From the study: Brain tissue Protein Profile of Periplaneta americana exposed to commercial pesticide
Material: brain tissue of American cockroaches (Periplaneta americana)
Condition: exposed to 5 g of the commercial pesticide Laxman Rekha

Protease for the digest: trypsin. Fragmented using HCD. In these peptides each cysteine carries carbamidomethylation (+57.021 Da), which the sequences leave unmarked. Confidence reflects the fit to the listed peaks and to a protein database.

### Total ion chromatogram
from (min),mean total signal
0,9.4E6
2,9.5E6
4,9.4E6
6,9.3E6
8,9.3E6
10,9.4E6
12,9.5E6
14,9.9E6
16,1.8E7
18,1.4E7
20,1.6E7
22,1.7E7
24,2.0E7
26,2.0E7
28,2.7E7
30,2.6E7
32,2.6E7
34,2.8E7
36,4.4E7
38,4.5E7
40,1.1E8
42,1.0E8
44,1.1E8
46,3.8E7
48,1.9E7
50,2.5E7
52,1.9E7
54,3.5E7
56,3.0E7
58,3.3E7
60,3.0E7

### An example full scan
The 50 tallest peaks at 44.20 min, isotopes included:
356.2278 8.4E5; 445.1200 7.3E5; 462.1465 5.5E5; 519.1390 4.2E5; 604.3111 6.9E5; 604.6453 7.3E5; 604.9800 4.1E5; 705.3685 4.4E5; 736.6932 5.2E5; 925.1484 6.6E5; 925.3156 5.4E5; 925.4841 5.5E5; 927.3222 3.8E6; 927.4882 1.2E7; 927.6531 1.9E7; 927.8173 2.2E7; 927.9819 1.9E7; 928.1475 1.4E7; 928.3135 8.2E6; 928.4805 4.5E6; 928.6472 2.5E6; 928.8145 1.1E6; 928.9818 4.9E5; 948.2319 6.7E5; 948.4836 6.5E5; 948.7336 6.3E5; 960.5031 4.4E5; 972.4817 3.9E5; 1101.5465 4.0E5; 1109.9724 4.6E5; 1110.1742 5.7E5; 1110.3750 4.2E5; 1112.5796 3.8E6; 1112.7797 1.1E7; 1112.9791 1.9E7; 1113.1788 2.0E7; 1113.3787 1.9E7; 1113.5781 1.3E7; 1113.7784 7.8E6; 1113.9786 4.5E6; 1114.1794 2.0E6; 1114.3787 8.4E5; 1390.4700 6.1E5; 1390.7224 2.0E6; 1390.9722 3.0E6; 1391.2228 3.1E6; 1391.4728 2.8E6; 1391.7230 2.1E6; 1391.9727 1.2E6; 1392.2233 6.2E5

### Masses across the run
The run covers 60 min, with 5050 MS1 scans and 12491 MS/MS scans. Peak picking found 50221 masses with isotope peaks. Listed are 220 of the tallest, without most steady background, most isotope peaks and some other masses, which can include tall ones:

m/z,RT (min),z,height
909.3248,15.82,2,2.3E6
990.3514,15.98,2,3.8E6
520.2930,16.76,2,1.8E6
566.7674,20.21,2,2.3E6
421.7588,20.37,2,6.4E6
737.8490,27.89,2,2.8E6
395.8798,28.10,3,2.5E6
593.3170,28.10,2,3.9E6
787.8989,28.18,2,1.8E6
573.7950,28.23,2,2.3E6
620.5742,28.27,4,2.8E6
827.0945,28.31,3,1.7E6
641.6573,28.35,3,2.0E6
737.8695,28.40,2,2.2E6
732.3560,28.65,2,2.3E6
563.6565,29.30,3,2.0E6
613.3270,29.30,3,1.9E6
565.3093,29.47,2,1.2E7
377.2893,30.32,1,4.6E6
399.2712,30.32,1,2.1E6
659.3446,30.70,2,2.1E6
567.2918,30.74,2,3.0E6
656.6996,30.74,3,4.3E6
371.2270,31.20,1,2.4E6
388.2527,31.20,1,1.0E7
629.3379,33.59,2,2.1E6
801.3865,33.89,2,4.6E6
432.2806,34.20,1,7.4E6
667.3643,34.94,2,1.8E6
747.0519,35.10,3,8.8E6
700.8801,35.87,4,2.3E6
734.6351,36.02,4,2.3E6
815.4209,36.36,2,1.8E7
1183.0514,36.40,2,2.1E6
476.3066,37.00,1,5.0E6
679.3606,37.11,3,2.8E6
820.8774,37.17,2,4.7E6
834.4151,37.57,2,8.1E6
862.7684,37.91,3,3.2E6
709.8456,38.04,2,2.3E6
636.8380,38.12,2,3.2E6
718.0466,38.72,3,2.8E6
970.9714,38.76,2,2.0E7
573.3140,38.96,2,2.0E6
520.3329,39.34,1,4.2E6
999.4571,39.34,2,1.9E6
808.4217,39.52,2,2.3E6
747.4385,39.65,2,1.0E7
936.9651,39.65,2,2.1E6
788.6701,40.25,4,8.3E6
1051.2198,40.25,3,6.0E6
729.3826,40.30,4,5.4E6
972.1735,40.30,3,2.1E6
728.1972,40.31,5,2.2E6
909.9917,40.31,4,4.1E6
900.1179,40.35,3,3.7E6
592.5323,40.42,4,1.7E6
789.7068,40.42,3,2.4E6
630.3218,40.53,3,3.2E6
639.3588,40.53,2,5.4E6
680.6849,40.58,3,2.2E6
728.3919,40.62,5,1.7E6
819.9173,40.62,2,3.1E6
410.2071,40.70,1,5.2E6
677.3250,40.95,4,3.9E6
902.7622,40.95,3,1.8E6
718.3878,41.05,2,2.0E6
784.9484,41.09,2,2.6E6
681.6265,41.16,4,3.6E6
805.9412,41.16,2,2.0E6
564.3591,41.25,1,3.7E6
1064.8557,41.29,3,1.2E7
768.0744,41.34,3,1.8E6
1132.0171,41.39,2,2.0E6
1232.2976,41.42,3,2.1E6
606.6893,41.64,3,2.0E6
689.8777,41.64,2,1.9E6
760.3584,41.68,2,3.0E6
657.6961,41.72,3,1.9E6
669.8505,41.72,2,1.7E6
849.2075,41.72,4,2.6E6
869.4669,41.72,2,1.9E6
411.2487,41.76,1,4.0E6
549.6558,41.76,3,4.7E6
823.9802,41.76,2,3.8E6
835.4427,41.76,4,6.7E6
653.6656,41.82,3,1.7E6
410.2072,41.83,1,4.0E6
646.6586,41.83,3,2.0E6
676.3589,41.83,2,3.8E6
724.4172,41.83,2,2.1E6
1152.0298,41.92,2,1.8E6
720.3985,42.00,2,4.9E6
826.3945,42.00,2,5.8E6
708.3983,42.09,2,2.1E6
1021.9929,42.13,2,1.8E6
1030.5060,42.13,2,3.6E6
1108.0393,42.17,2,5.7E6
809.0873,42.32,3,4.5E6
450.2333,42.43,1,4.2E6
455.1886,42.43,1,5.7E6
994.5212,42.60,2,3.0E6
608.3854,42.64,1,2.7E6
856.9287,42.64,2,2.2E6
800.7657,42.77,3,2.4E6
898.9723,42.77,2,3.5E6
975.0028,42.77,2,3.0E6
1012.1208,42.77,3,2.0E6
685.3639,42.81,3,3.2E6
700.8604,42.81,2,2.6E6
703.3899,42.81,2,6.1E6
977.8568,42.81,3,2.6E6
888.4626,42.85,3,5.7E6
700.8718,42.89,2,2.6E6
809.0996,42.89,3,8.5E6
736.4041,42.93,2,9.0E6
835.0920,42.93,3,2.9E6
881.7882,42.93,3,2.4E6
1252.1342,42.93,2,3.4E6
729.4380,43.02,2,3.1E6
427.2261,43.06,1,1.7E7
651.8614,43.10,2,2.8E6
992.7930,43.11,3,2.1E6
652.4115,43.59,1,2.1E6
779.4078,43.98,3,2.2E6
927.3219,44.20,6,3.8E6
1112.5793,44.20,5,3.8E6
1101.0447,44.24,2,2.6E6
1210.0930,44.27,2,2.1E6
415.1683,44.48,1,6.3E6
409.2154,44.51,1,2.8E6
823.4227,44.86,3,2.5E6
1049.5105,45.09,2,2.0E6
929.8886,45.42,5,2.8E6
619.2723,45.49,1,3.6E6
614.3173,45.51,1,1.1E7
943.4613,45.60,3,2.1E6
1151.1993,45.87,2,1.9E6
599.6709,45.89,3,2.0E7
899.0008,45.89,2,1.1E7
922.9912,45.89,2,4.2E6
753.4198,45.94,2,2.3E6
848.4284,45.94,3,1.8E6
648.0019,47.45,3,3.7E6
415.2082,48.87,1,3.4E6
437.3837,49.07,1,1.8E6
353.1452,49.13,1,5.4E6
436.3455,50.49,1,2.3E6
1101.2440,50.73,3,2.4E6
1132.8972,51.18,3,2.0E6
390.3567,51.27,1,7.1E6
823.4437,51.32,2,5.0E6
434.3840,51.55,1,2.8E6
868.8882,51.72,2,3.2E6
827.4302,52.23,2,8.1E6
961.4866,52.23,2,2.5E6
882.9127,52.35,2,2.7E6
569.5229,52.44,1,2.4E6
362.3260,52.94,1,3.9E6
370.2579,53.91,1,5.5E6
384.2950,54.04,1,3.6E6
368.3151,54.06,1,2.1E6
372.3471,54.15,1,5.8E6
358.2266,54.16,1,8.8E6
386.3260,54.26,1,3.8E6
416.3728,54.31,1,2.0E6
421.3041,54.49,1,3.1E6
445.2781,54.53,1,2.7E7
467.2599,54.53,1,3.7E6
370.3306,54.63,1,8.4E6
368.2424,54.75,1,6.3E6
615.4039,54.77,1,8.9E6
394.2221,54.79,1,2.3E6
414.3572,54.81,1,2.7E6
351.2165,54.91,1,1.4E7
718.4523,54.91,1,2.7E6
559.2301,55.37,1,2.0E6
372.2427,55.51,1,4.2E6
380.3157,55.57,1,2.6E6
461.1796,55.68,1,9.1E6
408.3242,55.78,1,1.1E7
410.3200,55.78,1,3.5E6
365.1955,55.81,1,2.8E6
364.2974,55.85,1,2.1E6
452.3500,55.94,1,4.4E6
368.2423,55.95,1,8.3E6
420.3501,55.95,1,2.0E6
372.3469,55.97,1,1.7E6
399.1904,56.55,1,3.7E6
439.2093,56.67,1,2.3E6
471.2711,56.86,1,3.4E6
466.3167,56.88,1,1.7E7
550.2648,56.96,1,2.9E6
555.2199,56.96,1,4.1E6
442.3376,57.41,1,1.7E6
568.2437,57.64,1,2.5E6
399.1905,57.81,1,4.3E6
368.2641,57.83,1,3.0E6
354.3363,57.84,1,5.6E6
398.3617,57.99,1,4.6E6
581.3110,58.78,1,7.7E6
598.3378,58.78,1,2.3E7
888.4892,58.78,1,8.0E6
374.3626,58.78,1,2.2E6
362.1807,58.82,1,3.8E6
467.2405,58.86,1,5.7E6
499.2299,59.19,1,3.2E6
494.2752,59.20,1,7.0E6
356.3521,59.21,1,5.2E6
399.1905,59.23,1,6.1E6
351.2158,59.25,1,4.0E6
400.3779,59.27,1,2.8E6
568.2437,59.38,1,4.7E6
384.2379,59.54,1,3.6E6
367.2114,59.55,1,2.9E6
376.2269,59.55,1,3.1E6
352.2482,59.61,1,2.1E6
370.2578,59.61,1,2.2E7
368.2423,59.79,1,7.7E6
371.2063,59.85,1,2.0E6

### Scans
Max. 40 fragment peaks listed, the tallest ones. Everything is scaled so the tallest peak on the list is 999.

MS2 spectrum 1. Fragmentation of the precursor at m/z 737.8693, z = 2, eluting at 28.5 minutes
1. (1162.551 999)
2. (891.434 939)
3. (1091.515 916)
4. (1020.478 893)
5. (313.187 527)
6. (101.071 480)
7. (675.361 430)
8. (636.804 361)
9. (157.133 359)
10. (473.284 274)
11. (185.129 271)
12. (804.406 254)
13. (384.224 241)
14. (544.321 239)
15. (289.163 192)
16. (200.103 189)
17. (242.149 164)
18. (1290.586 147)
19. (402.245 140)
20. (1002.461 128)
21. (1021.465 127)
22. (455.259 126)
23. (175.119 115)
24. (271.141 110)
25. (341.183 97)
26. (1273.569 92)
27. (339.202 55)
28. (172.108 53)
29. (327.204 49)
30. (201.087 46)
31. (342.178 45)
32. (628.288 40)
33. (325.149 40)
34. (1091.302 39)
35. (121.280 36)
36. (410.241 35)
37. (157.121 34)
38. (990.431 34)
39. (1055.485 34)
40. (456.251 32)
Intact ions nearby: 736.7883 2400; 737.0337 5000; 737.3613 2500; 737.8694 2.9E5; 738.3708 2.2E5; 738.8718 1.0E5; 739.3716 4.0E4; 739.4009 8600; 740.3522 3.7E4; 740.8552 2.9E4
Interpretation: ALQAAESEMAALNR
Posterior probability: 0.99
Source protein: Per a 7.02 allergen (A0A2P0XIF1)
Peak annotations:
1. (1162.551 999) = y11
2. (891.434 939) = y8
3. (1091.515 916) = y10
4. (1020.478 893) = y9
5. (313.187 527) = b3
6. (101.071 480) = immonium Q
7. (675.361 430) = y6
8. (636.804 361) = y12-H2O++
9. (157.133 359) = a2
10. (473.284 274) = y4
11. (185.129 271) = b2
12. (804.406 254) = y7
13. (384.224 241) = b4
14. (544.321 239) = y5
15. (289.163 192) = y2
16. (200.103 189) = internal-QA
17. (242.149 164) = internal-LQ
18. (1290.586 147) = unassigned
19. (402.245 140) = y3
20. (1002.461 128) = b10
21. (1021.465 127) = unassigned
22. (455.259 126) = b5
23. (175.119 115) = y1
24. (271.141 110) = internal-QAA
25. (341.183 97) = unassigned
26. (1273.569 92) = unassigned
27. (339.202 55) = unassigned
28. (172.108 53) = internal-QA-CO
29. (327.204 49) = unassigned
30. (201.087 46) = internal-AE
31. (342.178 45) = unassigned
32. (628.288 40) = unassigned
33. (325.149 40) = unassigned
34. (1091.302 39) = unassigned
35. (121.280 36) = unassigned
36. (410.241 35) = unassigned
37. (157.121 34) = unassigned
38. (990.431 34) = unassigned
39. (1055.485 34) = b11-H2O
40. (456.251 32) = y4-NH3

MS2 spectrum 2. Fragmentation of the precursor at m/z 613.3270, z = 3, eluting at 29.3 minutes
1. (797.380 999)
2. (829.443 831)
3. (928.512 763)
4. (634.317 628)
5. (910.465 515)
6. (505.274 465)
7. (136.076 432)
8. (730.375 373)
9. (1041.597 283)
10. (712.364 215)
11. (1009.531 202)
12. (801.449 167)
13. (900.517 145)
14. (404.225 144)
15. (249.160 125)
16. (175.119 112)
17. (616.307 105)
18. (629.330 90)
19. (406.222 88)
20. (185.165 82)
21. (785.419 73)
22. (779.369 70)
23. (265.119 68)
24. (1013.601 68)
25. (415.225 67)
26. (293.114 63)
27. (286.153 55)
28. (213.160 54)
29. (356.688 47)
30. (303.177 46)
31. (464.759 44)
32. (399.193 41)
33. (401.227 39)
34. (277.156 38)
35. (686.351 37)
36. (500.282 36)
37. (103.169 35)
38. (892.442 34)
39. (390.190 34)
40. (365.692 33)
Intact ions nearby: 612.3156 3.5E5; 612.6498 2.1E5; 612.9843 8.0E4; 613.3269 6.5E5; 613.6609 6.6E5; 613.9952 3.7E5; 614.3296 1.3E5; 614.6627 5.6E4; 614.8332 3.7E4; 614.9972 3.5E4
Interpretation: TRLEETVVLYETTQR
Posterior probability: 0.99
Source protein: Paramyosin (A0A2P0XJ16)
Peak annotations:
1. (797.380 999) = y6
2. (829.443 831) = b7
3. (928.512 763) = b8
4. (634.317 628) = y5
5. (910.465 515) = y7
6. (505.274 465) = y4
7. (136.076 432) = immonium Y
8. (730.375 373) = b6
9. (1041.597 283) = b9
10. (712.364 215) = b6-H2O
11. (1009.531 202) = y8
12. (801.449 167) = a7
13. (900.517 145) = a8
14. (404.225 144) = y3
15. (249.160 125) = internal-LY-CO
16. (175.119 112) = y1
17. (616.307 105) = y5-H2O
18. (629.330 90) = b5
19. (406.222 88) = b7-H2O++
20. (185.165 82) = internal-VL-CO
21. (785.419 73) = unassigned
22. (779.369 70) = y6-H2O
23. (265.119 68) = internal-YE-CO
24. (1013.601 68) = a9
25. (415.225 67) = b7++
26. (293.114 63) = internal-YE
27. (286.153 55) = y2-NH3
28. (213.160 54) = internal-VL
29. (356.688 47) = b6-H2O++
30. (303.177 46) = y2
31. (464.759 44) = b8++
32. (399.193 41) = y6++
33. (401.227 39) = unassigned
34. (277.156 38) = internal-LY
35. (686.351 37) = unassigned
36. (500.282 36) = b4
37. (103.169 35) = unassigned
38. (892.442 34) = unassigned
39. (390.190 34) = y6-H2O++
40. (365.692 33) = b6++

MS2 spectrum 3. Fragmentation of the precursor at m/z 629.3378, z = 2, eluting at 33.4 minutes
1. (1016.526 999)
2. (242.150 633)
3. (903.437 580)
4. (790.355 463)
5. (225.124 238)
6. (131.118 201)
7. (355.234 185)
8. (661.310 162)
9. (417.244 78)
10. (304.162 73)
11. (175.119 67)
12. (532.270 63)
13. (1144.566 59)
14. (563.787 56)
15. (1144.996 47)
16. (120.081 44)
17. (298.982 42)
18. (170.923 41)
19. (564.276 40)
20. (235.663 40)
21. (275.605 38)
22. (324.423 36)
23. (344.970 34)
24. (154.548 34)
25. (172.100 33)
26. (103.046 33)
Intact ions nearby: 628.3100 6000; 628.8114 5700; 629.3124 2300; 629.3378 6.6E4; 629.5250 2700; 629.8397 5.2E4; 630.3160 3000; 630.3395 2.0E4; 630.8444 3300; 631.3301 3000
Interpretation: IQLLEEDLER
Posterior probability: 0.99
Source protein: Tropomyosin Per a 7.0102 (P0DSM7)
Peak annotations:
1. (1016.526 999) = y8
2. (242.150 633) = b2
3. (903.437 580) = y7
4. (790.355 463) = y6
5. (225.124 238) = b2-NH3
6. (131.118 201) = unassigned
7. (355.234 185) = b3
8. (661.310 162) = y5
9. (417.244 78) = y3
10. (304.162 73) = y2
11. (175.119 67) = y1
12. (532.270 63) = y4
13. (1144.566 59) = y9
14. (563.787 56) = y9-H2O++
15. (1144.996 47) = unassigned
16. (120.081 44) = unassigned
17. (298.982 42) = unassigned
18. (170.923 41) = unassigned
19. (564.276 40) = y9-NH3++
20. (235.663 40) = unassigned
21. (275.605 38) = unassigned
22. (324.423 36) = unassigned
23. (344.970 34) = unassigned
24. (154.548 34) = unassigned
25. (172.100 33) = unassigned
26. (103.046 33) = unassigned

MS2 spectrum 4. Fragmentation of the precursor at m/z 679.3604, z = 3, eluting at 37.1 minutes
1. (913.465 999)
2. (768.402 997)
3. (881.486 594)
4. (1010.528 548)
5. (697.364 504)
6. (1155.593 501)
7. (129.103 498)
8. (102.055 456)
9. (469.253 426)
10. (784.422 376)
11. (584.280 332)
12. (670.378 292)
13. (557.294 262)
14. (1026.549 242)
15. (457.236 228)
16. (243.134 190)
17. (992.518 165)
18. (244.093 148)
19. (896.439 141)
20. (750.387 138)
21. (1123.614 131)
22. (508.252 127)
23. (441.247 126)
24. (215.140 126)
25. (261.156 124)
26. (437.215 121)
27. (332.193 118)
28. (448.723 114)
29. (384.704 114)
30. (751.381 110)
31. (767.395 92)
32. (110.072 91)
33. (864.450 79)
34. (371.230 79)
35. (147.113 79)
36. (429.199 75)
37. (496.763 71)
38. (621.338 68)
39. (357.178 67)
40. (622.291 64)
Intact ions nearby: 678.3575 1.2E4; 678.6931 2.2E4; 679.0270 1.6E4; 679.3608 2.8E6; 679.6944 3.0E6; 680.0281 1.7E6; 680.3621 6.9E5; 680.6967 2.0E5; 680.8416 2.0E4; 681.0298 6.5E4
Interpretation: KLEADINELEIALDHANK
Posterior probability: 0.99
Source protein: Myosin heavy chain, muscle (ANN_16030, A0ABQ8SHU0)
Peak annotations:
1. (913.465 999) = b8
2. (768.402 997) = y7
3. (881.486 594) = y8
4. (1010.528 548) = y9
5. (697.364 504) = y6
6. (1155.593 501) = b10
7. (129.103 498) = y1-H2O
8. (102.055 456) = immonium E
9. (469.253 426) = y4
10. (784.422 376) = b7
11. (584.280 332) = y5
12. (670.378 292) = b6
13. (557.294 262) = b5
14. (1026.549 242) = b9
15. (457.236 228) = b8++
16. (243.134 190) = internal-LE
17. (992.518 165) = y9-H2O
18. (244.093 148) = internal-NE
19. (896.439 141) = b8-NH3
20. (750.387 138) = y7-H2O
21. (1123.614 131) = y10
22. (508.252 127) = unassigned
23. (441.247 126) = y8++
24. (215.140 126) = internal-LE-CO
25. (261.156 124) = y2
26. (437.215 121) = internal-ALDH
27. (332.193 118) = y3
28. (448.723 114) = b8-NH3++
29. (384.704 114) = y7++
30. (751.381 110) = y7-NH3
31. (767.395 92) = b7-NH3
32. (110.072 91) = immonium H
33. (864.450 79) = unassigned
34. (371.230 79) = b3
35. (147.113 79) = y1
36. (429.199 75) = internal-LEAD
37. (496.763 71) = y9-H2O++
38. (621.338 68) = unassigned
39. (357.178 67) = internal-INE
40. (622.291 64) = unassigned

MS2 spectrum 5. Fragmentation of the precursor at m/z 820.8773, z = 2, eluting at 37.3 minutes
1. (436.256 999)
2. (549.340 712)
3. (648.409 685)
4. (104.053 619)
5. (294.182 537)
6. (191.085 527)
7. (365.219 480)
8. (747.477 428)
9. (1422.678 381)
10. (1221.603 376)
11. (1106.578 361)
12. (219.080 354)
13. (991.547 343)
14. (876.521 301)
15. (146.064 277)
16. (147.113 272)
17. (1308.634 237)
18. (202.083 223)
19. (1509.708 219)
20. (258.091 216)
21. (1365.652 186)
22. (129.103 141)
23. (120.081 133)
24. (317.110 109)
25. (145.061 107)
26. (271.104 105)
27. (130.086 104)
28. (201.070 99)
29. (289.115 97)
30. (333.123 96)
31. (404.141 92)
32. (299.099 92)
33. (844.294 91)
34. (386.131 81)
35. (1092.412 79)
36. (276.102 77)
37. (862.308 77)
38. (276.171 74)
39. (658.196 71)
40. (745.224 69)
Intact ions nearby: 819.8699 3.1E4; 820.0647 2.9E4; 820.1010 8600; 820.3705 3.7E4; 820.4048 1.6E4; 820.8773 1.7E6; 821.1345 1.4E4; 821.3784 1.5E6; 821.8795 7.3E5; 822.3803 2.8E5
Interpretation: MSGGSDDDEVVIAAFK
Posterior probability: 0.99
Source protein: Putative Per a 8 allergen variant (A0A2P0XIZ1)
Peak annotations:
1. (436.256 999) = y4
2. (549.340 712) = y5
3. (648.409 685) = y6
4. (104.053 619) = immonium M
5. (294.182 537) = y2
6. (191.085 527) = a2
7. (365.219 480) = y3
8. (747.477 428) = y7
9. (1422.678 381) = y14
10. (1221.603 376) = y11
11. (1106.578 361) = y10
12. (219.080 354) = b2
13. (991.547 343) = y9
14. (876.521 301) = y8
15. (146.064 277) = unassigned
16. (147.113 272) = y1
17. (1308.634 237) = y12
18. (202.083 223) = internal-SGG
19. (1509.708 219) = y15
20. (258.091 216) = b3-H2O
21. (1365.652 186) = y13
22. (129.103 141) = y1-H2O
23. (120.081 133) = immonium F
24. (317.110 109) = internal-GGSD
25. (145.061 107) = internal-SG
26. (271.104 105) = unassigned
27. (130.086 104) = y1-NH3
28. (201.070 99) = b2-H2O
29. (289.115 97) = internal-SGGS
30. (333.123 96) = b4
31. (404.141 92) = unassigned
32. (299.099 92) = unassigned
33. (844.294 91) = unassigned
34. (386.131 81) = unassigned
35. (1092.412 79) = b11
36. (276.102 77) = b3
37. (862.308 77) = unassigned
38. (276.171 74) = y2-H2O
39. (658.196 71) = unassigned
40. (745.224 69) = unassigned

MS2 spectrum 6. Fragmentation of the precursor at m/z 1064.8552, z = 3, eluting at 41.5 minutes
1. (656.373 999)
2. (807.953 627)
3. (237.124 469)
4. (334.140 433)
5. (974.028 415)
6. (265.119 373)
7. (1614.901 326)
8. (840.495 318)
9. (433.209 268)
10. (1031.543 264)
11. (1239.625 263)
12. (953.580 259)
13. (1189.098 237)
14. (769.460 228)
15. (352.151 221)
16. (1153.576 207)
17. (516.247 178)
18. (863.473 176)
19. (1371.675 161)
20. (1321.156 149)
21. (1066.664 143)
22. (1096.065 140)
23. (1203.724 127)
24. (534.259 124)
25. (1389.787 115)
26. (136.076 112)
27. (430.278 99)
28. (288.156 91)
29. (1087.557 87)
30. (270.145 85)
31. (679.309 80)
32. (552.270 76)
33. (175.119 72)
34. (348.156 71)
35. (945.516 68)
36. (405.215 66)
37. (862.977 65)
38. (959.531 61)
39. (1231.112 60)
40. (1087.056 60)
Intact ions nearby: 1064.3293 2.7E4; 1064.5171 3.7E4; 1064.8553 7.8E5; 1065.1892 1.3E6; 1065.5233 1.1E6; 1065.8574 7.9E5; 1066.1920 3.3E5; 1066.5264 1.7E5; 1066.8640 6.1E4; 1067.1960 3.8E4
Interpretation: TYSVTYTADEN[Deamidated]GFQPQGEHLLAIPEAIAR
Posterior probability: 0.99
Source protein: Uncharacterized protein (ANN_00970, A0ABQ8TUQ5)
Peak annotations:
1. (656.373 999) = y6
2. (807.953 627) = y15++
3. (237.124 469) = a2
4. (334.140 433) = b3-H2O
5. (974.028 415) = y18++
6. (265.119 373) = b2
7. (1614.901 326) = y15
8. (840.495 318) = y8
9. (433.209 268) = b4-H2O
10. (1031.543 264) = y19++
11. (1239.625 263) = y23++
12. (953.580 259) = y9
13. (1189.098 237) = y22++
14. (769.460 228) = y7
15. (352.151 221) = b3
16. (1153.576 207) = y21++
17. (516.247 178) = unassigned
18. (863.473 176) = y16-NH3++
19. (1371.675 161) = y25++
20. (1321.156 149) = y24++
21. (1066.664 143) = y10
22. (1096.065 140) = y20++
23. (1203.724 127) = y11
24. (534.259 124) = b5-H2O
25. (1389.787 115) = y13
26. (136.076 112) = immonium Y
27. (430.278 99) = y4
28. (288.156 91) = internal-SVT
29. (1087.557 87) = y20-NH3++
30. (270.145 85) = internal-SVT-H2O
31. (679.309 80) = unassigned
32. (552.270 76) = b5
33. (175.119 72) = y1
34. (348.156 71) = unassigned
35. (945.516 68) = y17++
36. (405.215 66) = unassigned
37. (862.977 65) = y16-H2O++
38. (959.531 61) = unassigned
39. (1231.112 60) = y23-NH3++
40. (1087.056 60) = y20-H2O++

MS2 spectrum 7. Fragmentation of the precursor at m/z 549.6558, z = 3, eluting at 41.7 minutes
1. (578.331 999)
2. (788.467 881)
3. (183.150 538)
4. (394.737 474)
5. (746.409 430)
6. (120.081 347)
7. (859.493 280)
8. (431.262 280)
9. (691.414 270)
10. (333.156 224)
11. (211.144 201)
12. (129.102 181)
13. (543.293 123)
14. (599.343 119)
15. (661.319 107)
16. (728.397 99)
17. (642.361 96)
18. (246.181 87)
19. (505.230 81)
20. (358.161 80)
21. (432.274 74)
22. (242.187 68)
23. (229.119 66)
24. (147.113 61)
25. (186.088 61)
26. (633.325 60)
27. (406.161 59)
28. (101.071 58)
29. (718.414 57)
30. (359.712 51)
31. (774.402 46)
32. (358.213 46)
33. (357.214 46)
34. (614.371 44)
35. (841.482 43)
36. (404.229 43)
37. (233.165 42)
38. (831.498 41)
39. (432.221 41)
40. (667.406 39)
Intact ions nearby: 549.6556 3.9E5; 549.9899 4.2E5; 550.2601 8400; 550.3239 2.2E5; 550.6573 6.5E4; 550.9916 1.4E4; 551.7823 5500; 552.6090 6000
Interpretation: LKVEEFLPIFGQVK
Posterior probability: 0.99
Source protein: Myosin light chain alkali (G8XWV3)
Peak annotations:
1. (578.331 999) = y5
2. (788.467 881) = y7
3. (183.150 538) = internal-LP-CO
4. (394.737 474) = y7++
5. (746.409 430) = b6
6. (120.081 347) = immonium F
7. (859.493 280) = b7
8. (431.262 280) = y4
9. (691.414 270) = y6
10. (333.156 224) = internal-FGQ
11. (211.144 201) = internal-LP
12. (129.102 181) = y1-H2O
13. (543.293 123) = internal-PIFGQ
14. (599.343 119) = b5
15. (661.319 107) = unassigned
16. (728.397 99) = b6-H2O
17. (642.361 96) = internal-PIFGQV
18. (246.181 87) = y2
19. (505.230 81) = internal-VEEF
20. (358.161 80) = internal-VEE
21. (432.274 74) = unassigned
22. (242.187 68) = b2
23. (229.119 66) = internal-VE
24. (147.113 61) = y1
25. (186.088 61) = internal-GQ
26. (633.325 60) = unassigned
27. (406.161 59) = internal-EEF
28. (101.071 58) = immonium Q
29. (718.414 57) = a6
30. (359.712 51) = unassigned
31. (774.402 46) = unassigned
32. (358.213 46) = internal-FLP
33. (357.214 46) = y3-NH3
34. (614.371 44) = unassigned
35. (841.482 43) = b7-H2O
36. (404.229 43) = unassigned
37. (233.165 42) = unassigned
38. (831.498 41) = a7
39. (432.221 41) = internal-FGQV
40. (667.406 39) = unassigned

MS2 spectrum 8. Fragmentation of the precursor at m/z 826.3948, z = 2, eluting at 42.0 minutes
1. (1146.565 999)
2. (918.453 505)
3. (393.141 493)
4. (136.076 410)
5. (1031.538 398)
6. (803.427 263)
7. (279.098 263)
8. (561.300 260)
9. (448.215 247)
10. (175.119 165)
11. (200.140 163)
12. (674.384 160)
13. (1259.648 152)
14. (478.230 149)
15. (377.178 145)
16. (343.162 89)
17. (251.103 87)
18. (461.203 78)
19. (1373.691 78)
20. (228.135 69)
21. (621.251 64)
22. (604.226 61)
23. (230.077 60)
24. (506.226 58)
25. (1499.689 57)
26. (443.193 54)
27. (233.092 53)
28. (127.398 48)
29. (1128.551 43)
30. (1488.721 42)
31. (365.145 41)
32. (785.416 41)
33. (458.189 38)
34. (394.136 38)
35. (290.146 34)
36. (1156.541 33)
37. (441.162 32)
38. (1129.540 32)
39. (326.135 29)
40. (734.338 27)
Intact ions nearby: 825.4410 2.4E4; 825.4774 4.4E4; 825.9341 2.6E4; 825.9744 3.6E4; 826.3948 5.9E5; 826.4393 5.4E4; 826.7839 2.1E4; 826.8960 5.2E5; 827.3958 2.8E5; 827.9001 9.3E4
Interpretation: YDNIDLDEILASDR
Posterior probability: 0.99
Source protein: p10 (O17447)
Peak annotations:
1. (1146.565 999) = y10
2. (918.453 505) = y8
3. (393.141 493) = b3
4. (136.076 410) = immonium Y
5. (1031.538 398) = y9
6. (803.427 263) = y7
7. (279.098 263) = b2
8. (561.300 260) = y5
9. (448.215 247) = y4
10. (175.119 165) = y1
11. (200.140 163) = internal-NI-CO
12. (674.384 160) = y6
13. (1259.648 152) = y11
14. (478.230 149) = a4
15. (377.178 145) = y3
16. (343.162 89) = internal-DNI
17. (251.103 87) = a2
18. (461.203 78) = unassigned
19. (1373.691 78) = y12
20. (228.135 69) = internal-NI
21. (621.251 64) = b5
22. (604.226 61) = b5-NH3
23. (230.077 60) = internal-DN
24. (506.226 58) = b4
25. (1499.689 57) = unassigned
26. (443.193 54) = unassigned
27. (233.092 53) = unassigned
28. (127.398 48) = unassigned
29. (1128.551 43) = y10-H2O
30. (1488.721 42) = y13
31. (365.145 41) = a3
32. (785.416 41) = y7-H2O
33. (458.189 38) = internal-DNID
34. (394.136 38) = unassigned
35. (290.146 34) = y2
36. (1156.541 33) = unassigned
37. (441.162 32) = unassigned
38. (1129.540 32) = y10-NH3
39. (326.135 29) = unassigned
40. (734.338 27) = b6

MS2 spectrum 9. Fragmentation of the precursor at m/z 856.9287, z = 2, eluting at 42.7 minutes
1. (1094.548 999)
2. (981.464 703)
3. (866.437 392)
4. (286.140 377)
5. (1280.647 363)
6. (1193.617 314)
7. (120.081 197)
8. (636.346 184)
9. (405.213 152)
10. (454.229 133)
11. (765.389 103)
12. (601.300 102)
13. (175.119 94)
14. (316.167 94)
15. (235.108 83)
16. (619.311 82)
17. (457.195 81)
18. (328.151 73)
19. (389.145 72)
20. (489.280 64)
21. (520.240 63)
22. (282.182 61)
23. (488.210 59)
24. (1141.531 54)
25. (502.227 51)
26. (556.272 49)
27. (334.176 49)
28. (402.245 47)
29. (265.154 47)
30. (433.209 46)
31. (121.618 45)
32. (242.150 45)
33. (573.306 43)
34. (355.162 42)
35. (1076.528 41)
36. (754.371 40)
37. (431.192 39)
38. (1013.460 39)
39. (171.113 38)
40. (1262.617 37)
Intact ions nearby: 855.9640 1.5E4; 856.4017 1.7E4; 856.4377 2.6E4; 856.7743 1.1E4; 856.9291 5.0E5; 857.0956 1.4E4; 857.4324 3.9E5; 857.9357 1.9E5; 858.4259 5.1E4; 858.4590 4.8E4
Interpretation: LGDFSVIDTEFSNIR
Posterior probability: 0.99
Source protein: Per a 16 allergen (A0A481SQK2)
Peak annotations:
1. (1094.548 999) = y9
2. (981.464 703) = y8
3. (866.437 392) = y7
4. (286.140 377) = b3
5. (1280.647 363) = y11
6. (1193.617 314) = y10
7. (120.081 197) = immonium F
8. (636.346 184) = y5
9. (405.213 152) = a4
10. (454.229 133) = unassigned
11. (765.389 103) = y6
12. (601.300 102) = b6-H2O
13. (175.119 94) = y1
14. (316.167 94) = internal-FSV-H2O
15. (235.108 83) = internal-FS
16. (619.311 82) = b6
17. (457.195 81) = unassigned
18. (328.151 73) = unassigned
19. (389.145 72) = unassigned
20. (489.280 64) = y4
21. (520.240 63) = b5
22. (282.182 61) = unassigned
23. (488.210 59) = unassigned
24. (1141.531 54) = unassigned
25. (502.227 51) = b5-H2O
26. (556.272 49) = unassigned
27. (334.176 49) = internal-FSV
28. (402.245 47) = y3
29. (265.154 47) = unassigned
30. (433.209 46) = b4
31. (121.618 45) = unassigned
32. (242.150 45) = unassigned
33. (573.306 43) = unassigned
34. (355.162 42) = unassigned
35. (1076.528 41) = y9-H2O
36. (754.371 40) = unassigned
37. (431.192 39) = unassigned
38. (1013.460 39) = unassigned
39. (171.113 38) = b2
40. (1262.617 37) = unassigned

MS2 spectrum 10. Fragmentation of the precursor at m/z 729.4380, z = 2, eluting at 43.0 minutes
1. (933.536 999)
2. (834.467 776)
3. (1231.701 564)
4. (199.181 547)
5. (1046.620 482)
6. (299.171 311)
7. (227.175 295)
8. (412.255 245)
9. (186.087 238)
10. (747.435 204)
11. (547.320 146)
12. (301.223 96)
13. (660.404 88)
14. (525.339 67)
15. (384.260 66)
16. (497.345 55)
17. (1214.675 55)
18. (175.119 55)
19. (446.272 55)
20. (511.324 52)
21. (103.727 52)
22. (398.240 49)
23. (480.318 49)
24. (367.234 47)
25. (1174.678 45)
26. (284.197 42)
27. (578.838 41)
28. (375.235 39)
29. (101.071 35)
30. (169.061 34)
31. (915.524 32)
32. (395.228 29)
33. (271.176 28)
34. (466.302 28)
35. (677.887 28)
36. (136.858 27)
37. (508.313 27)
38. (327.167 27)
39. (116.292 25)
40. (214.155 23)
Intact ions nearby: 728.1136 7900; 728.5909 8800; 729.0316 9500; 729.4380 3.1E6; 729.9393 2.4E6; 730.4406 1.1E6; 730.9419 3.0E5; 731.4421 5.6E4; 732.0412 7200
Interpretation: LIGQIVSSITASLR
Posterior probability: 0.99
Source protein: Tubulin alpha chain (TUBA1A, A0ABQ8TMN0)
Peak annotations:
1. (933.536 999) = y9
2. (834.467 776) = y8
3. (1231.701 564) = y12
4. (199.181 547) = a2
5. (1046.620 482) = y10
6. (299.171 311) = internal-IGQ
7. (227.175 295) = b2
8. (412.255 245) = b4
9. (186.087 238) = internal-GQ
10. (747.435 204) = y7
11. (547.320 146) = y5
12. (301.223 96) = unassigned
13. (660.404 88) = y6
14. (525.339 67) = b5
15. (384.260 66) = a4
16. (497.345 55) = a5
17. (1214.675 55) = y12-NH3
18. (175.119 55) = y1
19. (446.272 55) = y4
20. (511.324 52) = unassigned
21. (103.727 52) = unassigned
22. (398.240 49) = internal-GQIV
23. (480.318 49) = unassigned
24. (367.234 47) = unassigned
25. (1174.678 45) = y11
26. (284.197 42) = b3
27. (578.838 41) = y11-H2O++
28. (375.235 39) = y3
29. (101.071 35) = immonium Q
30. (169.061 34) = unassigned
31. (915.524 32) = y9-H2O
32. (395.228 29) = b4-NH3
33. (271.176 28) = y2-NH3
34. (466.302 28) = unassigned
35. (677.887 28) = unassigned
36. (136.858 27) = unassigned
37. (508.313 27) = b5-NH3
38. (327.167 27) = unassigned
39. (116.292 25) = unassigned
40. (214.155 23) = unassigned

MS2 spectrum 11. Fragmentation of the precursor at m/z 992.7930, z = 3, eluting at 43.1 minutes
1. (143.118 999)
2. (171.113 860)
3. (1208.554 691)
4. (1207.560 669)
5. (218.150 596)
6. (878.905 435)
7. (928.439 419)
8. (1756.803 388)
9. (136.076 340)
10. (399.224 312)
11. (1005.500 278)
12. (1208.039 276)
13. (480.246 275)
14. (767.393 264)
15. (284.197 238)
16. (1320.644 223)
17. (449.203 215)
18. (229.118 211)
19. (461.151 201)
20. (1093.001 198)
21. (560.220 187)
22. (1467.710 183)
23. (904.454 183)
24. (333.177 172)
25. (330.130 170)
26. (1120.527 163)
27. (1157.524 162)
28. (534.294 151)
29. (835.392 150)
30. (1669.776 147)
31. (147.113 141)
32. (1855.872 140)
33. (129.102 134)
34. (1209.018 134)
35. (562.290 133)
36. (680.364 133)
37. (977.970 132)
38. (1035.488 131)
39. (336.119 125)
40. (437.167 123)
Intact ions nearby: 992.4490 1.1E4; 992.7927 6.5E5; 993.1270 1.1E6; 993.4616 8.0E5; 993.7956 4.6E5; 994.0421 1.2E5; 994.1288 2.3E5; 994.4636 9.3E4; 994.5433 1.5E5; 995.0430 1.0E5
Interpretation: GILDYTEDDVVSSDFISDTHSSIFDAK
Posterior probability: 0.99
Source protein: Glyceraldehyde-3-phosphate dehydrogenase (A0A2P0XIG5)
Peak annotations:
1. (143.118 999) = a2
2. (171.113 860) = b2
3. (1208.554 691) = y11 M+1
4. (1207.560 669) = y11
5. (218.150 596) = y2
6. (878.905 435) = y16++
7. (928.439 419) = y17++
8. (1756.803 388) = y16
9. (136.076 340) = immonium Y
10. (399.224 312) = b4
11. (1005.500 278) = y9
12. (1208.039 276) = y22++
13. (480.246 275) = y4
14. (767.393 264) = y7
15. (284.197 238) = b3
16. (1320.644 223) = y12
17. (449.203 215) = unassigned
18. (229.118 211) = internal-LD
19. (461.151 201) = internal-TEDD
20. (1093.001 198) = y20++
21. (560.220 187) = unassigned
22. (1467.710 183) = y13
23. (904.454 183) = y8
24. (333.177 172) = y3
25. (330.130 170) = internal-DDV
26. (1120.527 163) = y10
27. (1157.524 162) = y21++
28. (534.294 151) = a5
29. (835.392 150) = y15++
30. (1669.776 147) = y15
31. (147.113 141) = y1
32. (1855.872 140) = y17
33. (129.102 134) = y1-H2O
34. (1209.018 134) = unassigned
35. (562.290 133) = b5
36. (680.364 133) = y6
37. (977.970 132) = y18++
38. (1035.488 131) = y19++
39. (336.119 125) = unassigned
40. (437.167 123) = internal-SSDF

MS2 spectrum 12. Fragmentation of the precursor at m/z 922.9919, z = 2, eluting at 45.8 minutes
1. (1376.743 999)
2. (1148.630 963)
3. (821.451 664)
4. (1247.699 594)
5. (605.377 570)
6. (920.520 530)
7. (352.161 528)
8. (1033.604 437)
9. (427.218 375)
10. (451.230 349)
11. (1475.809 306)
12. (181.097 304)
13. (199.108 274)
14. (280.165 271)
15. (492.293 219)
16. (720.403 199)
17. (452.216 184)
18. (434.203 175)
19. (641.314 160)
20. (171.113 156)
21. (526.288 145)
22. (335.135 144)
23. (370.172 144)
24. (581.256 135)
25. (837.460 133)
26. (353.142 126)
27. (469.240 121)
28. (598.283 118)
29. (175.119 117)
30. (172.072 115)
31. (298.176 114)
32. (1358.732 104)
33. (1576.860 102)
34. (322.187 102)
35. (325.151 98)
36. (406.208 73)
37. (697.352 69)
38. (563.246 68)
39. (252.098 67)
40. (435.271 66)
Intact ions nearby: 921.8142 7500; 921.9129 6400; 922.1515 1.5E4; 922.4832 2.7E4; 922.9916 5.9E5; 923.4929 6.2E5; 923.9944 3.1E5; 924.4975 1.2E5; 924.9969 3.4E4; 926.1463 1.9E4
Interpretation: GNPTVEVDLVTDLGLFR
Posterior probability: 0.99
Source protein: Enolase (A0A2P0XIF0)
Peak annotations:
1. (1376.743 999) = y12
2. (1148.630 963) = y10
3. (821.451 664) = y7
4. (1247.699 594) = y11
5. (605.377 570) = y5
6. (920.520 530) = y8
7. (352.161 528) = b4-H2O
8. (1033.604 437) = y9
9. (427.218 375) = internal-PTVE
10. (451.230 349) = b5-H2O
11. (1475.809 306) = y13
12. (181.097 304) = internal-PT-H2O
13. (199.108 274) = internal-PT
14. (280.165 271) = internal-PTV-H2O
15. (492.293 219) = y4
16. (720.403 199) = y6
17. (452.216 184) = b5-NH3
18. (434.203 175) = unassigned
19. (641.314 160) = internal-PTVEVD
20. (171.113 156) = internal-LG
21. (526.288 145) = internal-PTVEV
22. (335.135 144) = unassigned
23. (370.172 144) = b4
24. (581.256 135) = b6-NH3
25. (837.460 133) = y15++
26. (353.142 126) = b4-NH3
27. (469.240 121) = b5
28. (598.283 118) = b6
29. (175.119 117) = y1
30. (172.072 115) = b2
31. (298.176 114) = internal-PTV
32. (1358.732 104) = y12-H2O
33. (1576.860 102) = y14
34. (322.187 102) = y2
35. (325.151 98) = unassigned
36. (406.208 73) = unassigned
37. (697.352 69) = b7
38. (563.246 68) = unassigned
39. (252.098 67) = b3-NH3
40. (435.271 66) = y3

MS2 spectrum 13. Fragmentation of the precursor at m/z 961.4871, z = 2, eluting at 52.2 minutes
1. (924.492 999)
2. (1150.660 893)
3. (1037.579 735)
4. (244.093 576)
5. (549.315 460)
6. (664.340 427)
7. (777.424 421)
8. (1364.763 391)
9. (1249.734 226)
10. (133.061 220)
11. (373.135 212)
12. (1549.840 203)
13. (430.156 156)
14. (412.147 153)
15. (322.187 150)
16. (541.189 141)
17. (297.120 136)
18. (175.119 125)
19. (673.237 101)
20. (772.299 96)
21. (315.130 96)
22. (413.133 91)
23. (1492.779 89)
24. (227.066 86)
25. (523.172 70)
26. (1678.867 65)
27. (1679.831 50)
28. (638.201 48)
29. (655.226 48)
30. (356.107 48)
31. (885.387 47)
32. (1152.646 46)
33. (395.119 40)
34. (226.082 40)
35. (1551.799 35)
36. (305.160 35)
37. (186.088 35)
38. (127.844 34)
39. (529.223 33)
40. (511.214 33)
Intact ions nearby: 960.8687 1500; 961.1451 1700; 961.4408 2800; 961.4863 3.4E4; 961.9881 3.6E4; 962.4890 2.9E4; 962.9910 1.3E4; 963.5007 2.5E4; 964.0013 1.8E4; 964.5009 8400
Interpretation: DQEGQDVLLFIDNIFR
Posterior probability: 0.99
Source protein: ATP synthase subunit beta (A0A481SN44)
Peak annotations:
1. (924.492 999) = y7
2. (1150.660 893) = y9
3. (1037.579 735) = y8
4. (244.093 576) = b2
5. (549.315 460) = y4
6. (664.340 427) = y5
7. (777.424 421) = y6
8. (1364.763 391) = y11
9. (1249.734 226) = y10
10. (133.061 220) = unassigned
11. (373.135 212) = b3
12. (1549.840 203) = y13
13. (430.156 156) = b4
14. (412.147 153) = b4-H2O
15. (322.187 150) = y2
16. (541.189 141) = b5-NH3
17. (297.120 136) = internal-QEG-H2O
18. (175.119 125) = y1
19. (673.237 101) = b6
20. (772.299 96) = unassigned
21. (315.130 96) = internal-QEG
22. (413.133 91) = b4-NH3
23. (1492.779 89) = unassigned
24. (227.066 86) = b2-NH3
25. (523.172 70) = unassigned
26. (1678.867 65) = y14
27. (1679.831 50) = unassigned
28. (638.201 48) = unassigned
29. (655.226 48) = b6-H2O
30. (356.107 48) = b3-NH3
31. (885.387 47) = b8
32. (1152.646 46) = unassigned
33. (395.119 40) = unassigned
34. (226.082 40) = b2-H2O
35. (1551.799 35) = unassigned
36. (305.160 35) = y2-NH3
37. (186.088 35) = internal-GQ
38. (127.844 34) = unassigned
39. (529.223 33) = unassigned
40. (511.214 33) = unassigned

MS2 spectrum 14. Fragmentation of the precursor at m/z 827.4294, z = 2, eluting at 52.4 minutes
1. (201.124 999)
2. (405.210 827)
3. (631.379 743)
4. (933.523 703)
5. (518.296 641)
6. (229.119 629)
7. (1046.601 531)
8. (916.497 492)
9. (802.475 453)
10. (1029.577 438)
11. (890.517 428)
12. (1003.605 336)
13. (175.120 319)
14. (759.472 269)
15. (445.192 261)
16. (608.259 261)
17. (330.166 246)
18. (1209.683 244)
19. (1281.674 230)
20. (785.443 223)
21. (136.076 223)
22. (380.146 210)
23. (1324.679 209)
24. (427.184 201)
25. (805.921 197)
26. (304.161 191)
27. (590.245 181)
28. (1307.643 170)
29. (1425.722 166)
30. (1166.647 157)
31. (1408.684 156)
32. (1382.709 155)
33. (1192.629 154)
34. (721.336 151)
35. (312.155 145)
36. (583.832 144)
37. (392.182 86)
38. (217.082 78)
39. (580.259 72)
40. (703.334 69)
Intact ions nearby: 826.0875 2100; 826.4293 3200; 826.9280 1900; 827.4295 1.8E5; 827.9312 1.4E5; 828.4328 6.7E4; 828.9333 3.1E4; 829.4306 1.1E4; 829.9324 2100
Interpretation: DLTDYLMK[Carbamyl]ILTER
Posterior probability: 0.90
Source protein: Actin-5C (ACT5C, A0ABQ8TEZ0)
Peak annotations:
1. (201.124 999) = a2
2. (405.210 827) = y3
3. (631.379 743) = y5
4. (933.523 703) = y7
5. (518.296 641) = y4
6. (229.119 629) = b2
7. (1046.601 531) = y8
8. (916.497 492) = y7-NH3
9. (802.475 453) = y6
10. (1029.577 438) = y8-NH3
11. (890.517 428) = unassigned
12. (1003.605 336) = unassigned
13. (175.120 319) = y1
14. (759.472 269) = unassigned
15. (445.192 261) = b4
16. (608.259 261) = b5
17. (330.166 246) = b3
18. (1209.683 244) = y9
19. (1281.674 230) = unassigned
20. (785.443 223) = y6-NH3
21. (136.076 223) = immonium Y
22. (380.146 210) = internal-TDY
23. (1324.679 209) = y10
24. (427.184 201) = b4-H2O
25. (805.921 197) = unassigned
26. (304.161 191) = y2
27. (590.245 181) = b5-H2O
28. (1307.643 170) = y10-NH3
29. (1425.722 166) = y11
30. (1166.647 157) = unassigned
31. (1408.684 156) = unassigned
32. (1382.709 155) = unassigned
33. (1192.629 154) = y9-NH3
34. (721.336 151) = b6
35. (312.155 145) = b3-H2O
36. (583.832 144) = unassigned
37. (392.182 86) = internal-DYL
38. (217.082 78) = internal-TD
39. (580.259 72) = a5
40. (703.334 69) = b6-H2O

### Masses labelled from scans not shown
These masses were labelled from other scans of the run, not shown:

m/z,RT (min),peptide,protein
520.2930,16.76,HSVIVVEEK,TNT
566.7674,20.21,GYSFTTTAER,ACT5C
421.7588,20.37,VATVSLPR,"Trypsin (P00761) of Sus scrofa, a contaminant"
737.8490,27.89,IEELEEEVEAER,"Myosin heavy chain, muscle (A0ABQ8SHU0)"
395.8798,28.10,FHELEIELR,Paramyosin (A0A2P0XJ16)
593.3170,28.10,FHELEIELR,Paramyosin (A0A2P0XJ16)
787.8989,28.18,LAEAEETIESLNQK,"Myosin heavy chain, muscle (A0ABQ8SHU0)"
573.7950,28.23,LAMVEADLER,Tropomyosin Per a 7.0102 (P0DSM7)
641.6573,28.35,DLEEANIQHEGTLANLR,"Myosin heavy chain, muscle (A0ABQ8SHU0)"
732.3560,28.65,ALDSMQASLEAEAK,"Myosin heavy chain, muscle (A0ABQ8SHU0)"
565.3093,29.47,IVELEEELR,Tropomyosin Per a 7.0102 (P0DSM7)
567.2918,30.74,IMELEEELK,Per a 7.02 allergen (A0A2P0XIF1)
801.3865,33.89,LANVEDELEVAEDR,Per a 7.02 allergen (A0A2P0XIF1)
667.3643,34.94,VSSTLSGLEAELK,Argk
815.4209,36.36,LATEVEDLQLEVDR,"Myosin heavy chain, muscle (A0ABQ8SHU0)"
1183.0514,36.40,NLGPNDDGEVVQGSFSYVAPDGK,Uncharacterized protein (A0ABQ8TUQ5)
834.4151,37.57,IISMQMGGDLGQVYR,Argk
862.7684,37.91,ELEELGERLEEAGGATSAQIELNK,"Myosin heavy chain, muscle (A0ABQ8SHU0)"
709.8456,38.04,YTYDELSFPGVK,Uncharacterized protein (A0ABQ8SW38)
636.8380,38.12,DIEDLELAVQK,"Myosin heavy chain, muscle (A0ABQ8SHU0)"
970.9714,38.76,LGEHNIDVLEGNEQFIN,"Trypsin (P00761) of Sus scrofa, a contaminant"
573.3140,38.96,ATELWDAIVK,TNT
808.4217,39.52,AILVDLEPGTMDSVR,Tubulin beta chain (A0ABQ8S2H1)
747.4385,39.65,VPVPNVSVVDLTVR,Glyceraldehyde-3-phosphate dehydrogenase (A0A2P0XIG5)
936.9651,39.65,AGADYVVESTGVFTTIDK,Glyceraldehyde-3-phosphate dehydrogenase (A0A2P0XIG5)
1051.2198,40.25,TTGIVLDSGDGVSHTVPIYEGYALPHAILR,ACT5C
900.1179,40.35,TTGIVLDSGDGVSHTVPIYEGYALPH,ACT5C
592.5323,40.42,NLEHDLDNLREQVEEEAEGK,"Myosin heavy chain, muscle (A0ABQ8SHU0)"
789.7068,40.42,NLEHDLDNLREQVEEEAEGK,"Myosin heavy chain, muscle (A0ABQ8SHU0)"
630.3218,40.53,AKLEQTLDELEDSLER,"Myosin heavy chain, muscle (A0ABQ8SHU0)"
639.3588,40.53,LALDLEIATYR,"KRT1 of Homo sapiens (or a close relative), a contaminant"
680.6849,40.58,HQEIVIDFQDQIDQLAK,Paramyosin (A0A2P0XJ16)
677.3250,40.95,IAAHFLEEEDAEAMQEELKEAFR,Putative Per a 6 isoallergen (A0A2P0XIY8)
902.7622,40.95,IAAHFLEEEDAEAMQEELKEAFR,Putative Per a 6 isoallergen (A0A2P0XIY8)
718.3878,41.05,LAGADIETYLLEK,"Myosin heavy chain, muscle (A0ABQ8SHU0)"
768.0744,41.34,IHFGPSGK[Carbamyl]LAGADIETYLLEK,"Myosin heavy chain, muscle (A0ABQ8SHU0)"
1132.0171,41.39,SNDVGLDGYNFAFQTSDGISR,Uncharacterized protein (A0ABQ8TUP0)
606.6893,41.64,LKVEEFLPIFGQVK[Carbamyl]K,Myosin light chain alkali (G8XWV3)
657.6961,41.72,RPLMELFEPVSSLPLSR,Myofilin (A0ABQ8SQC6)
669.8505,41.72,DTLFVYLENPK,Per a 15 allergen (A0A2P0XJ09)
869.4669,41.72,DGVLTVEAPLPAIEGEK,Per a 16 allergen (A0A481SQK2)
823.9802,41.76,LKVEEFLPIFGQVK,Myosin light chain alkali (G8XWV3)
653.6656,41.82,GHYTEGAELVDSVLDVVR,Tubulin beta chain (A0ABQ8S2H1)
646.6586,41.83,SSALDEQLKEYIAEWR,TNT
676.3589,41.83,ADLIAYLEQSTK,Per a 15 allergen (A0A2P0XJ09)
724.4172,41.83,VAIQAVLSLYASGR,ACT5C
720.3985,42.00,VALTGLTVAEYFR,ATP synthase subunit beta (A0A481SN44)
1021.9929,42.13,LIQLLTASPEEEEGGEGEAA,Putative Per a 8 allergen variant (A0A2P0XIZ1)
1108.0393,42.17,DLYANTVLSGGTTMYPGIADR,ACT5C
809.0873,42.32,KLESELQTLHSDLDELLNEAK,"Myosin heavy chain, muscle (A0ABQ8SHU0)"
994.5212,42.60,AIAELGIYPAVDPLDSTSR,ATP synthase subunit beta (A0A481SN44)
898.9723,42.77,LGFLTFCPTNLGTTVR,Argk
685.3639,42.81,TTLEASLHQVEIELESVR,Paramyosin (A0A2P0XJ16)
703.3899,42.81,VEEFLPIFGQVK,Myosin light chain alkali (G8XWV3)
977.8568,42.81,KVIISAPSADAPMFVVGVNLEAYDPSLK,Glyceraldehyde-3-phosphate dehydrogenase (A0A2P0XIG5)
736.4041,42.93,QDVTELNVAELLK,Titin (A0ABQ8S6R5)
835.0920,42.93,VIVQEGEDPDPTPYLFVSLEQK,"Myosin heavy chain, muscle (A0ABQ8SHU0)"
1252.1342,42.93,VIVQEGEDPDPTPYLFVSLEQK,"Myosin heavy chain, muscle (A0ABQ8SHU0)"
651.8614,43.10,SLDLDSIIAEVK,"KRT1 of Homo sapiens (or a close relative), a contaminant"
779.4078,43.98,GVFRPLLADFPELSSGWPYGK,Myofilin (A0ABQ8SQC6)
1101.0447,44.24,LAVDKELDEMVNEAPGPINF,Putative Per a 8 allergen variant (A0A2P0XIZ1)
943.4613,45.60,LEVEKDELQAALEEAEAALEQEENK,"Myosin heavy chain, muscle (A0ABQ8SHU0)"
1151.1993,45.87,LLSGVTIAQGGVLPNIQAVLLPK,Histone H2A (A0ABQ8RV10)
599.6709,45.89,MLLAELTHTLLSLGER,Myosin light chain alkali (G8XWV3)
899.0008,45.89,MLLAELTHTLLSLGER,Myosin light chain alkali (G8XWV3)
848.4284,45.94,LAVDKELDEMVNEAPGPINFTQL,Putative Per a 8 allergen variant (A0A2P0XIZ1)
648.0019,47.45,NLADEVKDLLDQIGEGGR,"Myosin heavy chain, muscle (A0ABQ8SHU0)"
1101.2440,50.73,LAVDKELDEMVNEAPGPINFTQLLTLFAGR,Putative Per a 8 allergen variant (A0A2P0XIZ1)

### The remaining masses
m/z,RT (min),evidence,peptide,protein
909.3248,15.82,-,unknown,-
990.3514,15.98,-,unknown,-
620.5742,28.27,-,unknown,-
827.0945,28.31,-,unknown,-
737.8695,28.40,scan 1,ALQAAESEMAALNR,Per a 7.02 allergen (A0A2P0XIF1)
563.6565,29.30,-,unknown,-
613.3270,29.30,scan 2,TRLEETVVLYETTQR,Paramyosin (A0A2P0XJ16)
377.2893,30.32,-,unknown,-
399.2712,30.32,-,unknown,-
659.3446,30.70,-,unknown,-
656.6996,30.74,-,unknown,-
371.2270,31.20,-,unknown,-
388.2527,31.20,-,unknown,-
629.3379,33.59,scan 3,IQLLEEDLER,Tropomyosin Per a 7.0102 (P0DSM7)
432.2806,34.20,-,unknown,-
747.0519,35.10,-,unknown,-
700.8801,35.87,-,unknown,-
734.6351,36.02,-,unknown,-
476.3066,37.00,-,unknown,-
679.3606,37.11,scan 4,KLEADINELEIALDHANK,"Myosin heavy chain, muscle (A0ABQ8SHU0)"
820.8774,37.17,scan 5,MSGGSDDDEVVIAAFK,Putative Per a 8 allergen variant (A0A2P0XIZ1)
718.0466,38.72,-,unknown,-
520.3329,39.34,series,"likely an ethoxylated polymer, in a series 44.026 Da apart in neutral mass",-
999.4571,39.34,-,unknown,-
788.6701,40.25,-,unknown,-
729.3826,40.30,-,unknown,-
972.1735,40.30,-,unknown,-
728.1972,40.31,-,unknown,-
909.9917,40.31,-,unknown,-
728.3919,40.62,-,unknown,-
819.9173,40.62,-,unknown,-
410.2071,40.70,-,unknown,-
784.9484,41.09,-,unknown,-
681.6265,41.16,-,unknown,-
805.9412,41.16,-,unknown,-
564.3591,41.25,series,"likely an ethoxylated polymer, in a series 44.026 Da apart in neutral mass",-
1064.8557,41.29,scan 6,TYSVTYTADEN[Deamidated]GFQPQGEHLLAIPEAIAR,Uncharacterized protein (A0ABQ8TUQ5)
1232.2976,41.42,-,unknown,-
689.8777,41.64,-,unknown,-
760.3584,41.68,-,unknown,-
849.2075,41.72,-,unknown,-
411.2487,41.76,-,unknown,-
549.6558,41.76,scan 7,LKVEEFLPIFGQVK,Myosin light chain alkali (G8XWV3)
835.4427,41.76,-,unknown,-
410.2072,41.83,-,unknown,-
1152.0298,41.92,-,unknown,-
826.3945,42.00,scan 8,YDNIDLDEILASDR,p10 (O17447)
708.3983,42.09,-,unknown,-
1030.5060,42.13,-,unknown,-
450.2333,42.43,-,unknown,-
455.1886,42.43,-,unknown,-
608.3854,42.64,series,"likely an ethoxylated polymer, in a series 44.026 Da apart in neutral mass",-
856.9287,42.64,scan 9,LGDFSVIDTEFSNIR,Per a 16 allergen (A0A481SQK2)
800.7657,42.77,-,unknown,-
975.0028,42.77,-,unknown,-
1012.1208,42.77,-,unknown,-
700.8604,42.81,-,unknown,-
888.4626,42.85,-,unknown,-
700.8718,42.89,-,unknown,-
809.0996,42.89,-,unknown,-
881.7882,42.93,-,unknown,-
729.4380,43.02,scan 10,LIGQIVSSITASLR,TUBA1A
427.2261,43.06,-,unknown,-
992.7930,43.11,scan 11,GILDYTEDDVVSSDFISDTHSSIFDAK,Glyceraldehyde-3-phosphate dehydrogenase (A0A2P0XIG5)
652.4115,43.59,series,"likely an ethoxylated polymer, in a series 44.026 Da apart in neutral mass",-
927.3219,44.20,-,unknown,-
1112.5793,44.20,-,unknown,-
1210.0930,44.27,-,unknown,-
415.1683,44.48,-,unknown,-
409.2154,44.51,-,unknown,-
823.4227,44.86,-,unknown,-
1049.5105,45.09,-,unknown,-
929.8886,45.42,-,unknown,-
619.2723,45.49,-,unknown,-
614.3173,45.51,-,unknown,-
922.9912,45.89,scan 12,GNPTVEVDLVTDLGLFR,Enolase (A0A2P0XIF0)
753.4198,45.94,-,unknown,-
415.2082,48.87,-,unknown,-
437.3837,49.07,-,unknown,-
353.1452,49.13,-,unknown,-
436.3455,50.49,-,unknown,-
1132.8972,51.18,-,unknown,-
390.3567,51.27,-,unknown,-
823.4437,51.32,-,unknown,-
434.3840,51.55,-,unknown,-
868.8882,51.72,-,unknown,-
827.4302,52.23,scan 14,DLTDYLMK[Carbamyl]ILTER,ACT5C
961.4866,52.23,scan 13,DQEGQDVLLFIDNIFR,ATP synthase subunit beta (A0A481SN44)
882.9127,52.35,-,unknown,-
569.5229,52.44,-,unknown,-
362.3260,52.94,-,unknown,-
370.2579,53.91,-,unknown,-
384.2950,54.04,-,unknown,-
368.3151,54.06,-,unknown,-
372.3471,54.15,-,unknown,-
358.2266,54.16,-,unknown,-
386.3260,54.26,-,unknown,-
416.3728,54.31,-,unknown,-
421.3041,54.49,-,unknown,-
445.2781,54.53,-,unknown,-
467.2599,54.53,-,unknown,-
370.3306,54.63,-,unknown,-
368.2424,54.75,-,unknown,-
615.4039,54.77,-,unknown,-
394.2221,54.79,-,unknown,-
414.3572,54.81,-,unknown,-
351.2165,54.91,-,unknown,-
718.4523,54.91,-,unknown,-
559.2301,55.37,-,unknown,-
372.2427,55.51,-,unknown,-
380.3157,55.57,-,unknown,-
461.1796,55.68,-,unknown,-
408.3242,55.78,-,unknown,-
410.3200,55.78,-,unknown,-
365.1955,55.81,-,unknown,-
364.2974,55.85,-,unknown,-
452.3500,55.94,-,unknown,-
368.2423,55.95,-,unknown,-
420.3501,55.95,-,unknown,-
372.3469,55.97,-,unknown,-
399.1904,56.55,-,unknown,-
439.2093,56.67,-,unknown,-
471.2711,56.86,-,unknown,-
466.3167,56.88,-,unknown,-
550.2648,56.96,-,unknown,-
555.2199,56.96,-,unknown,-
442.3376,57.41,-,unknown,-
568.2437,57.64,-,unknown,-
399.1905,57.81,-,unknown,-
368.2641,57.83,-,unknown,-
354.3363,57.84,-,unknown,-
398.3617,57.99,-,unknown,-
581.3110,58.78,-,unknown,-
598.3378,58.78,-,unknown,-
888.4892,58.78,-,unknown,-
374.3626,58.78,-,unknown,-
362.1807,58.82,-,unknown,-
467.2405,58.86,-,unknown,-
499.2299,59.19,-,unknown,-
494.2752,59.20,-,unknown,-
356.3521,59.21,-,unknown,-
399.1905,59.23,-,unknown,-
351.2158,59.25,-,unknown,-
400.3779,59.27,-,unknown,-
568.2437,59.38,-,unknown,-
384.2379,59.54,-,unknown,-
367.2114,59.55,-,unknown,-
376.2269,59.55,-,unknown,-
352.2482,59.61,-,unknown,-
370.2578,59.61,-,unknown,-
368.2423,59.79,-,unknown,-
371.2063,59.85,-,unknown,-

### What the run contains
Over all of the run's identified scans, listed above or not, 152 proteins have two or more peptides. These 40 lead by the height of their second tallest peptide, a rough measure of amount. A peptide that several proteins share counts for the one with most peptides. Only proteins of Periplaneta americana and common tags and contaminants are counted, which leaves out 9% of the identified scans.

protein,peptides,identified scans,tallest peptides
"Myosin heavy chain, muscle (ANN_16030, A0ABQ8SHU0)",166,379,2.0E7 1.8E7 4.5E6
"Trypsin (P00761, Sus scrofa), a common contaminant",9,17,2.0E7 6.4E6 1.1E6
Myosin light chain alkali (G8XWV3),20,56,2.0E7 6.1E6 4.7E6
"Actin-5C (ACT5C, A0ABQ8TEZ0)",26,69,8.1E6 6.0E6 5.7E6
Putative Per a 8 allergen variant (A0A2P0XIZ1),36,104,4.7E6 4.4E6 2.6E6
"arginine kinase (Argk, A1KY39)",37,89,8.1E6 3.5E6 1.8E6
ATP synthase subunit beta (A0A481SN44),24,58,4.9E6 3.4E6 3.0E6
Paramyosin (A0A2P0XJ16),80,166,3.9E6 3.2E6 3.1E6
Per a 7.02 allergen (A0A2P0XIF1),34,80,4.6E6 3.0E6 2.2E6
"Keratin, type II cytoskeletal 1 (KRT1, P04264, Homo sapiens), a common contaminant",18,29,5.4E6 2.8E6 9.7E5
Glyceraldehyde-3-phosphate dehydrogenase (A0A2P0XIG5),24,52,1.0E7 2.6E6 2.1E6
"Tubulin alpha chain (TUBA1A, A0ABQ8TMN0)",10,19,3.1E6 2.4E6 6.0E5
Tropomyosin Per a 7.0102 (P0DSM7),28,62,1.2E7 2.3E6 2.1E6
"Uncharacterized protein (ANN_00970, A0ABQ8TUQ5)",7,24,1.2E7 2.1E6 9.9E5
"Troponin T (TNT, Q9XZ71)",22,41,2.1E6 2.0E6 2.0E6
"Tubulin beta chain (ANN_24218, A0ABQ8S2H1)",20,28,2.3E6 2.0E6 1.7E6
"Myofilin (ANN_18569, A0ABQ8SQC6)",13,24,2.2E6 1.9E6 7.7E5
Per a 16 allergen (A0A481SQK2),9,9,2.2E6 1.9E6 1.4E6
Per a 15 allergen (A0A2P0XJ09),7,11,3.8E6 1.7E6 3.3E5
Enolase (A0A2P0XIF0),22,34,4.2E6 1.6E6 1.3E6
"Histone H2A (ANN_27742, A0ABQ8RV10)",11,17,1.9E6 1.5E6 6.6E5
"Uncharacterized protein (ANN_00955, A0ABQ8TUP0)",8,29,2.0E6 1.4E6 1.2E6
"Uncharacterized protein (ANN_14359, A0ABQ8SW38)",72,131,2.3E6 1.3E6 1.3E6
Putative Per a 6 isoallergen (A0A2P0XIY8),13,34,3.9E6 1.1E6 8.9E5
"ATP synthase F1 complex delta/epsilon subunit N-terminal domain-containing protein (ANN_15058, A0ABQ8SZ93)",4,12,1.2E6 1.1E6 2.1E5
"Keratin, type II cytoskeletal 2 epidermal (KRT2, P35908, Homo sapiens), a common contaminant",7,10,1.0E6 9.3E5 2.8E5
Transferrin (H2F490),17,30,1.4E6 9.1E5 5.3E5
p10 (O17447),6,8,5.8E6 8.8E5 2.9E5
"Malate dehydrogenase, mitochondrial (A0A2P0XJ03)",19,30,1.0E6 8.3E5 6.9E5
"Keratin, type I cytoskeletal 9 (KRT9, P35527, Homo sapiens), a common contaminant",16,22,1.2E6 7.3E5 5.7E5
Allergen Cr-PI (Q25641),29,38,7.3E5 6.9E5 5.3E5
Fructose-bisphosphate aldolase (A0A2P0XIZ4),18,28,7.4E5 6.8E5 5.2E5
"Keratin, type I cytoskeletal 10 (KRT10, P13645, Homo sapiens), a common contaminant",18,32,6.1E5 5.8E5 4.0E5
Putative Per a 3 allergen variant (A0A2P0XIG9),13,16,1.3E6 5.6E5 4.8E5
Triosephosphate isomerase (A0A2P0XIH0),7,9,7.2E5 5.6E5 1.1E5
"Uncharacterized protein (ANN_07292, A0ABQ8TGG6)",5,10,5.6E5 5.1E5 2.5E5
"Hexamerin (ANN_14361, A0ABQ8SW43)",14,17,9.8E5 4.9E5 1.9E5
Per a 16 allergen (A0A9E7VBS7),7,10,8.2E5 4.8E5 2.0E5
"RRM domain-containing protein (ANN_23339, A0ABQ8SL96)",4,7,6.2E5 4.7E5 8.5E4
"Histone H2B (ANN_27741, A0ABQ8RV12)",5,10,6.4E5 4.5E5 4.2E5